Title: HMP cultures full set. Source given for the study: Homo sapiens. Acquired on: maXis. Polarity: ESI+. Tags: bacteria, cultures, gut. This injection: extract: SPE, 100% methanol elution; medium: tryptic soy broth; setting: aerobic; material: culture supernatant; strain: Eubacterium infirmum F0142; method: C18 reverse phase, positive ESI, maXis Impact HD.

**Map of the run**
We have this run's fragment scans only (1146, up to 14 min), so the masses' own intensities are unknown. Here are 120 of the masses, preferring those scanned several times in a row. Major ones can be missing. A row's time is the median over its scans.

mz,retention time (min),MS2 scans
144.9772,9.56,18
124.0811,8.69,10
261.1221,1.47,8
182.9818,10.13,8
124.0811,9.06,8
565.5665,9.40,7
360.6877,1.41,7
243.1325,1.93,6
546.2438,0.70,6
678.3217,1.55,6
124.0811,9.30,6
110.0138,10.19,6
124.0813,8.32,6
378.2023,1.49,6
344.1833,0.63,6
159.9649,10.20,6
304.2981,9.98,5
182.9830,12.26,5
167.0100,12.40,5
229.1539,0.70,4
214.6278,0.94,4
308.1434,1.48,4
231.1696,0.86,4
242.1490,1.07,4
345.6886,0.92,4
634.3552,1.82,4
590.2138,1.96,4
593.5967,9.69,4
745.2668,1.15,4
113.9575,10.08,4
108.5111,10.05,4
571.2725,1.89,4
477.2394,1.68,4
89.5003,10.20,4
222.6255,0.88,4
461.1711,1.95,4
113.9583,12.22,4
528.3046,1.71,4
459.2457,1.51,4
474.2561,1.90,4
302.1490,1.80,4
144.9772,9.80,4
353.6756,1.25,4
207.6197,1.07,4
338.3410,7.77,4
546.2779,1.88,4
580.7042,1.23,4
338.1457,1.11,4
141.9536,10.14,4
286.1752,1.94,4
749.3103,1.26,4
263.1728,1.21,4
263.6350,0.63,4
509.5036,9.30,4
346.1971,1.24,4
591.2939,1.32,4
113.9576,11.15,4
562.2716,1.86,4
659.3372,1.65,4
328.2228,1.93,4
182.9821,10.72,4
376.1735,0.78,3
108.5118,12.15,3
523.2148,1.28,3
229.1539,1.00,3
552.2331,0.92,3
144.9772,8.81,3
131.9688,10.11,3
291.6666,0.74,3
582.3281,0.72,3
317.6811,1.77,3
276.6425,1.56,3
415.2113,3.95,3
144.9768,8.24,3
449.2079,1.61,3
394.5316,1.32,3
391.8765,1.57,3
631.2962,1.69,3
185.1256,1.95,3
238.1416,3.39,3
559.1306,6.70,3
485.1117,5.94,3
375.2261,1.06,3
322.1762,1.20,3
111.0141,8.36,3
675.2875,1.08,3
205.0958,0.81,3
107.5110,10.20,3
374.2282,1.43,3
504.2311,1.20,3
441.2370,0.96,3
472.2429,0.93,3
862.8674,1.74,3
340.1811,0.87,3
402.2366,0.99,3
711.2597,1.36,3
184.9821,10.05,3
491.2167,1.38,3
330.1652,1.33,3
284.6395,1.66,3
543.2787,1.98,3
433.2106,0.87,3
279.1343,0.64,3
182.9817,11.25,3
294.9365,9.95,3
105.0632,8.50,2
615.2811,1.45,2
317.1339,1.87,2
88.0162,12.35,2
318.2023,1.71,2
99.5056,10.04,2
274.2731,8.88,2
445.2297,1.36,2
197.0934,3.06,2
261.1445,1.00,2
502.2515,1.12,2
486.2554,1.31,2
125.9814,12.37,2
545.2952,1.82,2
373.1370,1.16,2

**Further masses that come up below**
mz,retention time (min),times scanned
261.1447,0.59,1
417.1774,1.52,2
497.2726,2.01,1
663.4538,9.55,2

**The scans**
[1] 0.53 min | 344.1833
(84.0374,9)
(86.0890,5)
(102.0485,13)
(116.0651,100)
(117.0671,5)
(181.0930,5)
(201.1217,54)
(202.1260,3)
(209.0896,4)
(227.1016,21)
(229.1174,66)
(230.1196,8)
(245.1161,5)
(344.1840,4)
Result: Likely formula C15H25N3O6 ([M+H]+, ion C15H26N3O6+).
Peaks: 201.1217 = C9H17N2O3+ | 227.1016 = C10H15N2O4+ | 229.1174 = C10H17N2O4+ | 344.1840 = precursor

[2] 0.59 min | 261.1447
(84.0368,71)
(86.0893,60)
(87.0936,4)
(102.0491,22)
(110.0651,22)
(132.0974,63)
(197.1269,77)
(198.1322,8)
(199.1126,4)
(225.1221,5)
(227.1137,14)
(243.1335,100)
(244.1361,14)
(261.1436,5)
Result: Tentatively gamma-Glutamylleucine, CC(C)CC(NC(=O)CCC(N)C(=O)O)C(=O)O or a related isomer (C11H20N2O5, [M+H]+). Some main peaks are unassigned, so the spectrum may be mixed.

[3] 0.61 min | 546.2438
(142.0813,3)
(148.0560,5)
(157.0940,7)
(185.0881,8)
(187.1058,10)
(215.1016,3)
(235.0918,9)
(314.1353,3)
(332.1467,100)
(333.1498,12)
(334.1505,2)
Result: Likely formula C22H35N5O11 ([M+H]+, ion C22H36N5O11+).
Peaks: 235.0918 = C8H15N2O6+
Possible structures for C22H35N5O11 [M+H]+ (probability): CC(C)C(NC(=O)C(N)CC(=O)O)C(=O)N1CCCC1C(=O)NC(CO)C(=O)NC(CCC(=O)O)C(=O)O (in silico): 0.22 | none of these: 0.78

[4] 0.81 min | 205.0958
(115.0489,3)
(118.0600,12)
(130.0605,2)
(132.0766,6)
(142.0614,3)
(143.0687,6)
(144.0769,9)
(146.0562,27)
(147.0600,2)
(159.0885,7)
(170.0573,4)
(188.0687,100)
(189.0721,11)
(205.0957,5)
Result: Neutral formula C11H12N2O2 ([M+H]+); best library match Tryptophan, SMILES C(c1c[nH]c2ccccc12)C(N)C(=O)O. Could also be O=C(O)CNCc1c[nH]c2ccccc12. Compound class: Organoheterocyclic compounds > Indoles and derivatives.
Peaks: 188.0687 = C11H10NO2+ | 205.0957 = precursor

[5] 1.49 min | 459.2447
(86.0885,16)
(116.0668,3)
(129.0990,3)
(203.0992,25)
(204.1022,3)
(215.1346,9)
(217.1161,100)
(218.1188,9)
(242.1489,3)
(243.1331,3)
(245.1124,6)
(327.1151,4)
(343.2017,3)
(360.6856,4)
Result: Likely formula C20H34N4O8 ([M+H]+, ion C20H35N4O8+). Likely class: Polypeptides. A better scan would help confirm this.
Peaks: 217.1161 = C9H17N2O4+ | 245.1124 = C10H17N2O5+
Possible structures for C20H34N4O8 [M+H]+ (probability): CCC(C)C(NC(=O)C(N)CCC(=O)O)C(=O)N1CCCC1C(=O)NC(C(=O)O)C(C)O (in silico): 0.08 | CC(C)CC(NC(=O)C(N)CCC(=O)O)C(=O)N1CCCC1C(=O)NC(C(=O)O)C(C)O (in silico): 0.05 | none of these: 0.87

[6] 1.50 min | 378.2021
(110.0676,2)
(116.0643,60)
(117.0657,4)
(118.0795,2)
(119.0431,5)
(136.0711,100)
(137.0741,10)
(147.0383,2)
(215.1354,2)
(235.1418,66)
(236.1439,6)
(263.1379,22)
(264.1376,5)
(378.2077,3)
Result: Likely formula C19H27N3O5 ([M+H]+, ion C19H28N3O5+). Likely class: Carboxylic acids and derivatives.
Peaks: 136.0711 = C3H10N3O3+ | 235.1418 = C13H19N2O2+ | 263.1379 = C14H19N2O3+ | 264.1376 = C18H18NO+
Possible structures for C19H27N3O5 [M+H]+ (probability): Tyr-Val-Pro, CC(C)C(NC(=O)C(N)Cc1ccc(O)cc1)C(=O)N1CCCC1C(=O)O: 0.15 | Val-Tyr-Pro, CC(C)C(N)C(=O)NC(Cc1ccc(O)cc1)C(=O)N1CCCC1C(=O)O: 0.07 | none of these: 0.78

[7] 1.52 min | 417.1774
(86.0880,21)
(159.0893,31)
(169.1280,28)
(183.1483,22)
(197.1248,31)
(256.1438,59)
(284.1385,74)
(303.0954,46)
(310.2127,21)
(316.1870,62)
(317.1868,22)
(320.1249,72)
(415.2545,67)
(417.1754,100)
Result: Likely O=C(O)CC(NC(=O)C(Cc1c[nH]c2ccccc12)NC(=O)C1CCCN1)C(=O)O or a close isomer (C20H24N4O6, [M+H]+).
Peaks: 183.1483 = C10H19N2O+ | 197.1248 = C5H17N4O4+ | 256.1438 = C15H18N3O+ | 284.1385 = C16H18N3O2+ | 303.0954 = C15H15N2O5+ | 316.1870 = C17H24N4O2+• | 317.1868 = C18H25N2O3+ | 417.1754 = precursor

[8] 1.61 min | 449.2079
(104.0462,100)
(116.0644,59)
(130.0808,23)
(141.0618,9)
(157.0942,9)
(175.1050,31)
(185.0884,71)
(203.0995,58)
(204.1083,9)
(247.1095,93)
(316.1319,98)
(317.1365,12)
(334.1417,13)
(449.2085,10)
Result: Tentatively CSCCC(NC(=O)C(NC(=O)C(N)C(C)O)C(C)O)C(=O)N1CCCC1C(=O)O or a related isomer (C18H32N4O7S, [M+H]+). Likely class: Carboxylic acids and derivatives.
Peaks: 247.1095 = C10H19N2O3S+ | 316.1319 = C13H22N3O4S+ | 334.1417 = C13H24N3O5S+ | 449.2085 = precursor

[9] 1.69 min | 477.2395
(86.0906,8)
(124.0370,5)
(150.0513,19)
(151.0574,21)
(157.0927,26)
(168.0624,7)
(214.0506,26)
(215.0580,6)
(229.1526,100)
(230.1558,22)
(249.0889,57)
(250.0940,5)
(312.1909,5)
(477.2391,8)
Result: Likely formula C20H36N4O7S ([M+H]+, ion C20H37N4O7S+).
Peaks: 150.0513 = C3H8N3O4+ | 151.0574 = C9H11S+ | 214.0506 = C12H8NO3+ | 229.1526 = C11H21N2O3+ | 312.1909 = C15H26N3O4+ | 477.2391 = precursor
Possible structures for C20H36N4O7S [M+H]+ (probability): CCC(C)C(NC(=O)C1CCCN1C(=O)C(CCS(C)=O)NC(=O)C(N)C(C)O)C(=O)O (in silico): 0.08 | CC(C)CC(NC(=O)C1CCCN1C(=O)C(CCS(C)=O)NC(=O)C(N)C(C)O)C(=O)O (in silico): 0.03 | none of these: 0.89

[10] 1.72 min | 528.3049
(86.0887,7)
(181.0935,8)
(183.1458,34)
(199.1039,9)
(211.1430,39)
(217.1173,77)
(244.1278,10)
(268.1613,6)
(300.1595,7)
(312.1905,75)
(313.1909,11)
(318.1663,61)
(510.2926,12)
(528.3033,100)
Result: Likely formula C24H41N5O8 ([M+H]+, ion C24H42N5O8+). Likely class: Polypeptides.
Peaks: 181.0935 = C4H13N4O4+ | 199.1039 = C4H15N4O5+ | 211.1430 = C11H19N2O2+ | 217.1173 = C9H17N2O4+ | 244.1278 = C10H18N3O4+ | 268.1613 = C8H22N5O5+ | 312.1905 = C15H26N3O4+ | 318.1663 = C13H24N3O6+ | 510.2926 = C24H40N5O7+ | 528.3033 = precursor
Possible structures for C24H41N5O8 [M+H]+ (probability): CC(C)CC(NC(=O)C1CCCN1)C(=O)NC(C(=O)N1CCCC1C(=O)NC(C(=O)O)C(C)O)C(C)O (in silico): 0.13 | CCC(C)C(NC(=O)C1CCCN1)C(=O)NC(C(=O)N1CCCC1C(=O)NC(C(=O)O)C(C)O)C(C)O (in silico): 0.05 | none of these: 0.82

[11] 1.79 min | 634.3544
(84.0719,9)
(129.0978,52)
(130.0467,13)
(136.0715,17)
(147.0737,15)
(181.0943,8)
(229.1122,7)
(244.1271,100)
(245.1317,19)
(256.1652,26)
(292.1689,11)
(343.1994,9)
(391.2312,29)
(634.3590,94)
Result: Likely formula C30H47N7O8 ([M+H]+, ion C30H48N7O8+). Likely class: Carboxylic acids and derivatives.
Peaks: 136.0715 = C3H10N3O3+ | 256.1652 = C12H22N3O3+ | 292.1689 = C20H22NO+ | 343.1994 = C20H27N2O3+ | 634.3590 = precursor
Possible structures for C30H47N7O8 [M+H]+ (probability): CC(C)C(NC(=O)C(CCCCN)NC(=O)C(N)Cc1ccc(O)cc1)C(=O)N1CCCC1C(=O)NC(CCC(N)=O)C(=O)O (in silico): 0.21 | CC(C)C(NC(=O)C(Cc1ccc(O)cc1)NC(=O)C(N)CCCCN)C(=O)N1CCCC1C(=O)NC(CCC(N)=O)C(=O)O (in silico): 0.04 | none of these: 0.75

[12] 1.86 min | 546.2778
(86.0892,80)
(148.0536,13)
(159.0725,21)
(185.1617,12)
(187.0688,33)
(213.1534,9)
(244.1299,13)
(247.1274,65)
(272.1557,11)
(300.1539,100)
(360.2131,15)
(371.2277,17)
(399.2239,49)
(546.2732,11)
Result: Likely formula C23H39N5O10 ([M+H]+, ion C23H40N5O10+). A better scan would help confirm this.
Peaks: 187.0688 = C5H9N5O3+• | 247.1274 = C10H19N2O5+ | 272.1557 = C7H22N5O6+ | 300.1539 = C13H22N3O5+ | 546.2732 = precursor

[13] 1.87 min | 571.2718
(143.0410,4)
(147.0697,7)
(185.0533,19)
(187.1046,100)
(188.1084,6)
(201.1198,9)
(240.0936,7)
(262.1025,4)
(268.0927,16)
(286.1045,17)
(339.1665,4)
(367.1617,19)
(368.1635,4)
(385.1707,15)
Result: Likely formula C24H38N6O10 ([M+H]+, ion C24H39N6O10+).
Peaks: 240.0936 = C5H14N5O6+ | 268.0927 = C11H14N3O5+ | 385.1707 = C16H25N4O7+

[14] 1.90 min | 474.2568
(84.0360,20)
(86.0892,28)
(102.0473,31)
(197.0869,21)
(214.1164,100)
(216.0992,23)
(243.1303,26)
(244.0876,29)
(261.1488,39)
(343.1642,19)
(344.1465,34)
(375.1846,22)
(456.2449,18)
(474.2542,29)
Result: Likely formula C20H35N5O8 ([M+H]+, ion C20H36N5O8+). A better scan would help confirm this.
Peaks: 102.0473 = C8H6+• | 197.0869 = C4H13N4O5+ | 214.1164 = C9H16N3O3+ | 243.1303 = C6H19N4O6+ | 261.1488 = C16H21O3+ | 343.1642 = C19H23N2O4+ | 375.1846 = C15H27N4O7+ | 456.2449 = C20H34N5O7+ | 474.2542 = precursor

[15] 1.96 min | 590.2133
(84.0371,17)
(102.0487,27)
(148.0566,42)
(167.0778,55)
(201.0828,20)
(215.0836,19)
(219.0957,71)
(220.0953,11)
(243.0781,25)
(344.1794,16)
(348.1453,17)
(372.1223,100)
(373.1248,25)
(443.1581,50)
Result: Likely formula C23H35N5O11S ([M+H]+, ion C23H36N5O11S+).
Peaks: 220.0953 = C12H14NO3+
Possible structures for C23H35N5O11S [M+H]+ (probability): CSCCC(NC(=O)C1CCC(=O)N1)C(=O)NC(CCC(=O)O)C(=O)NC(C)C(=O)NC(CCC(=O)O)C(=O)O (in silico): 0.21 | none of these: 0.79

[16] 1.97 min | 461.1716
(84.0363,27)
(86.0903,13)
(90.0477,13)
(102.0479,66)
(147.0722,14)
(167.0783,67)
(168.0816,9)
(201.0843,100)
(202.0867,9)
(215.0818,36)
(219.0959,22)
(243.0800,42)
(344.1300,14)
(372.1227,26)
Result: Likely formula C18H28N4O8S ([M+H]+, ion C18H29N4O8S+).

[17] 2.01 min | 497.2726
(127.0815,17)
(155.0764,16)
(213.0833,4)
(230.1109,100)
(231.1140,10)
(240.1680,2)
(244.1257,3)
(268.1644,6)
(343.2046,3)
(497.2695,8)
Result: Tentatively CCC(C)C(NC(=O)C1CCCN1C(=O)CN)C(=O)N1CCCC1C(=O)NC(CC(N)=O)C(=O)O or a related isomer (C22H36N6O7, [M+H]+). Likely class: Polypeptides.
Peaks: 213.0833 = C4H13N4O6+ | 230.1109 = C7H14N6O3+• | 268.1644 = C13H22N3O3+ | 497.2695 = precursor

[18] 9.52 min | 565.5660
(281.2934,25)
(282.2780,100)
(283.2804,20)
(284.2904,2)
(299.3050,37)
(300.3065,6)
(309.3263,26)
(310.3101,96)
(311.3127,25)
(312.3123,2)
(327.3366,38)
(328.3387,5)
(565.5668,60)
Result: Likely N-[2-(hexadecanoylamino)ethyl]octadecanamide, CCCCCCCCCCCCCCCCCC(=O)NCCNC(=O)CCCCCCCCCCCCCCC or a close isomer (C36H72N2O2, [M+H]+). Likely class: Fatty Acyls.
Peaks: 281.2934 = C18H37N2+ | 282.2780 = C18H36NO+ | 299.3050 = C18H39N2O+ | 309.3263 = C20H41N2+ | 310.3101 = C20H40NO+ | 327.3366 = C20H43N2O+ | 565.5668 = precursor

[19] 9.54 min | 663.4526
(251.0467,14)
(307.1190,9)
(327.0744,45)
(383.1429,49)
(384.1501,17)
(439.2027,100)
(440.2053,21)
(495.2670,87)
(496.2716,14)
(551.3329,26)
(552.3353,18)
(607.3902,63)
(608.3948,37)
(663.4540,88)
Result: Tentative: Tris(2,4-di-tert-butylphenyl)phosphate (C42H63O4P, [M+H]+), CC(C)(C)c1ccc(OP(=O)(Oc2ccc(C(C)(C)C)cc2C(C)(C)C)Oc2ccc(C(C)(C)C)cc2C(C)(C)C)c(C(C)(C)C)c1, or a close isomer. (Organic acids and derivatives > Organic phosphoric acids and derivatives).
Peaks: 384.1501 = C22H25O4P+• | 439.2027 = C26H32O4P+ | 495.2670 = C30H40O4P+ | 552.3353 = C34H49O4P+• | 607.3902 = C38H56O4P+ | 608.3948 = C38H57O4P+• | 663.4540 = precursor

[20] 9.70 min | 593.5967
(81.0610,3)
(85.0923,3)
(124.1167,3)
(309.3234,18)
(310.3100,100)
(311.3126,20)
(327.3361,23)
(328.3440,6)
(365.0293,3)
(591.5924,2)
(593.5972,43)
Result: Likely CCCCCCCCCCCCCCCCCC(=O)NCCNC(=O)CCCCCCCCCCCCCCCCC or a close isomer (C38H76N2O2, [M+H]+). Likely class: Fatty Acyls.
Peaks: 309.3234 = C20H41N2+ | 310.3100 = C20H40NO+ | 327.3361 = C20H43N2O+

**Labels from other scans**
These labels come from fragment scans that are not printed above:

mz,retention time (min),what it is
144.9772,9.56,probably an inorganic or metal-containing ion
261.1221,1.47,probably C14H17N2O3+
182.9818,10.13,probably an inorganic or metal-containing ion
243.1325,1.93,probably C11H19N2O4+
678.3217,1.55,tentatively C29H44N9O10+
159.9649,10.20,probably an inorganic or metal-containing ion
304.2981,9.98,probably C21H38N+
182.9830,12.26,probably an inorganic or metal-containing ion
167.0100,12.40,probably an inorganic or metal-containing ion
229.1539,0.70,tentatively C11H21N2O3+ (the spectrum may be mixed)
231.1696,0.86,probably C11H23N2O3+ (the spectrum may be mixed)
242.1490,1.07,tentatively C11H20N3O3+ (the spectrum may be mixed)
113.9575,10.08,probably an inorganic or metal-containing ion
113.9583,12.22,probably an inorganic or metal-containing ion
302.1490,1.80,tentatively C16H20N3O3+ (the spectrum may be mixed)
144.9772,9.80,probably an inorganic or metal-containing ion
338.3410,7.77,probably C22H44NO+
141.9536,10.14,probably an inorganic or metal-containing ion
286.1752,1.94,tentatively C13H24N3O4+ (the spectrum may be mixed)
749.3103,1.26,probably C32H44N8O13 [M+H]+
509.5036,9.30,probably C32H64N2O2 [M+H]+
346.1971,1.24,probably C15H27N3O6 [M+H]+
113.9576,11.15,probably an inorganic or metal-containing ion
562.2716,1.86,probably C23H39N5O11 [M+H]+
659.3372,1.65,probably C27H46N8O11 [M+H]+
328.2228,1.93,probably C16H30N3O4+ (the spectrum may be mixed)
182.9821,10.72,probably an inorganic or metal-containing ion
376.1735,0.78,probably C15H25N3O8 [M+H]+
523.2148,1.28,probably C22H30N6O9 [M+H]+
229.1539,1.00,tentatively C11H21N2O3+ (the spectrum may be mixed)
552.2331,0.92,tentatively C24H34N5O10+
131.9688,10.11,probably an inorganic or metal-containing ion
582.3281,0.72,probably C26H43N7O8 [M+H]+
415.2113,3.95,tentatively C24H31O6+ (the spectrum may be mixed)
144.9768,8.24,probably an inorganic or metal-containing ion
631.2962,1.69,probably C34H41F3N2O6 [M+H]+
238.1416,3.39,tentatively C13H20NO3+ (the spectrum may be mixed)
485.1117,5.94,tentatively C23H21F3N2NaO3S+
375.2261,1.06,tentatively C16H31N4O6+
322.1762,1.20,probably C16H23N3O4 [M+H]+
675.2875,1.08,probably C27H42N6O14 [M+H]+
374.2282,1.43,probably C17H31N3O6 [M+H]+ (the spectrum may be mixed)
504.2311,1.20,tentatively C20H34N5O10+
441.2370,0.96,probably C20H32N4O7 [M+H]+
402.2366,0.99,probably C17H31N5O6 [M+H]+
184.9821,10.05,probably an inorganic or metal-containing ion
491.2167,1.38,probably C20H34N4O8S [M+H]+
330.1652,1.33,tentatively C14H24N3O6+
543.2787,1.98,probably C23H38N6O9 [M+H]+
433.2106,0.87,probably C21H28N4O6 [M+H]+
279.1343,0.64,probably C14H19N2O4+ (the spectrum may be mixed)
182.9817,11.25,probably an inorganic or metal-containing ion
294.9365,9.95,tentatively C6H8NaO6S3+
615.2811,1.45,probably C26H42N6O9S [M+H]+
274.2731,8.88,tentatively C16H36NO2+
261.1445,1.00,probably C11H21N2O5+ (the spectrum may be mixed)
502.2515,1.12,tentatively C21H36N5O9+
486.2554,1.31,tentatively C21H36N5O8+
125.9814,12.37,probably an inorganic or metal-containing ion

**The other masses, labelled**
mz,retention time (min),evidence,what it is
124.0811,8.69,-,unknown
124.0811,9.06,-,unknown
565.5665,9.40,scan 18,"likely N-[2-(hexadecanoylamino)ethyl]octadecanamide or an isomer, C36H72N2O2 [M+H]+, usually a lab contaminant"
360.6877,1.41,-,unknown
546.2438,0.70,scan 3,probably C22H35N5O11 [M+H]+
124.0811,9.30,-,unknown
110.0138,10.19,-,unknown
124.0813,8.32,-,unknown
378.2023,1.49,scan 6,probably C19H27N3O5 [M+H]+
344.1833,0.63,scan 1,probably C15H25N3O6 [M+H]+
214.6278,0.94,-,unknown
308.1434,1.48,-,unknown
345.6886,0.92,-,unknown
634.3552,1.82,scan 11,probably C30H47N7O8 [M+H]+
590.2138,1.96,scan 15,probably C23H35N5O11S [M+H]+
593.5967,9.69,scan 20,"likely CCCCCCCCCCCCCCCCCC(=O)NCCNC(=O)CCCCCCCCCCCCCCCCC or an isomer, C38H76N2O2 [M+H]+, usually a lab contaminant"
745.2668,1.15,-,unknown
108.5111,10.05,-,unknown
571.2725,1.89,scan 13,probably C24H38N6O10 [M+H]+
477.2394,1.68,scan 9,probably C20H36N4O7S [M+H]+
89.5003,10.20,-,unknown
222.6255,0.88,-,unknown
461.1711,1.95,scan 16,probably C18H28N4O8S [M+H]+
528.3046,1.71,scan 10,probably C24H41N5O8 [M+H]+
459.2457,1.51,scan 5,probably C20H34N4O8 [M+H]+
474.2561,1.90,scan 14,probably C20H35N5O8 [M+H]+
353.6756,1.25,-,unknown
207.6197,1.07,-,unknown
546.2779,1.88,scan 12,probably C23H39N5O10 [M+H]+
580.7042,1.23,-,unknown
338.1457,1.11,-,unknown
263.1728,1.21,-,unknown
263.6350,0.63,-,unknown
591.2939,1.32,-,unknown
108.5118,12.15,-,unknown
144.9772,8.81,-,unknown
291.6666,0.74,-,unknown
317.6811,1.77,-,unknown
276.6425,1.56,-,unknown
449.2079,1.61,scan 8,"tentatively CSCCC(NC(=O)C(NC(=O)C(N)C(C)O)C(C)O)C(=O)N1CCCC1C(=O)O or an isomer, C18H32N4O7S [M+H]+"
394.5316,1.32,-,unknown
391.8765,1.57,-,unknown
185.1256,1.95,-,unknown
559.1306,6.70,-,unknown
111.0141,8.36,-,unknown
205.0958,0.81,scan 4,"putatively Tryptophan or an isomer, C11H12N2O2 [M+H]+"
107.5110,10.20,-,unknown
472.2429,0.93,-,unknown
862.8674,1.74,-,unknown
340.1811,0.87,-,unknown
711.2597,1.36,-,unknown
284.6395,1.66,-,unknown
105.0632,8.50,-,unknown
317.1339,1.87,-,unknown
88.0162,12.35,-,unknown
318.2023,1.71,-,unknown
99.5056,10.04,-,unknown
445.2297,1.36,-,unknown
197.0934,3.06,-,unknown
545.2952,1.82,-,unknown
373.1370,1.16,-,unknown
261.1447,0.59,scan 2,"tentatively gamma-Glutamylleucine or an isomer, C11H20N2O5 [M+H]+ (the spectrum may be mixed)"
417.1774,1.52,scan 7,"likely O=C(O)CC(NC(=O)C(Cc1c[nH]c2ccccc12)NC(=O)C1CCCN1)C(=O)O or an isomer, C20H24N4O6 [M+H]+"
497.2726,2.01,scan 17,"tentatively CCC(C)C(NC(=O)C1CCCN1C(=O)CN)C(=O)N1CCCC1C(=O)NC(CC(N)=O)C(=O)O or an isomer, C22H36N6O7 [M+H]+"
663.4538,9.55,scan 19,"tentatively Tris(2,4-di-tert-butylphenyl)phosphate or an isomer, C42H63O4P [M+H]+, usually a lab contaminant"

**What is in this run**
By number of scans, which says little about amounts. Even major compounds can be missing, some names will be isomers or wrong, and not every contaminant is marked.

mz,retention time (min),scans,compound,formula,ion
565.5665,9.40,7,"likely N-[2-(hexadecanoylamino)ethyl]octadecanamide or an isomer, usually a lab contaminant",C36H72N2O2,[M+H]+
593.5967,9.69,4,"likely CCCCCCCCCCCCCCCCCC(=O)NCCNC(=O)CCCCCCCCCCCCCCCCC or an isomer, usually a lab contaminant",C38H76N2O2,[M+H]+
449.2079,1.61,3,tentatively CSCCC(NC(=O)C(NC(=O)C(N)C(C)O)C(C)O)C(=O)N1CCCC1C(=O)O or an isomer,C18H32N4O7S,[M+H]+
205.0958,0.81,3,putatively Tryptophan or an isomer,C11H12N2O2,[M+H]+
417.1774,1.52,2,likely O=C(O)CC(NC(=O)C(Cc1c[nH]c2ccccc12)NC(=O)C1CCCN1)C(=O)O or an isomer,C20H24N4O6,[M+H]+
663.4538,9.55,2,"tentatively Tris(2,4-di-tert-butylphenyl)phosphate or an isomer, usually a lab contaminant",C42H63O4P,[M+H]+
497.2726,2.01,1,tentatively CCC(C)C(NC(=O)C1CCCN1C(=O)CN)C(=O)N1CCCC1C(=O)NC(CC(N)=O)C(=O)O or an isomer,C22H36N6O7,[M+H]+
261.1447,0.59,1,tentatively gamma-Glutamylleucine or an isomer (the spectrum may be mixed),C11H20N2O5,[M+H]+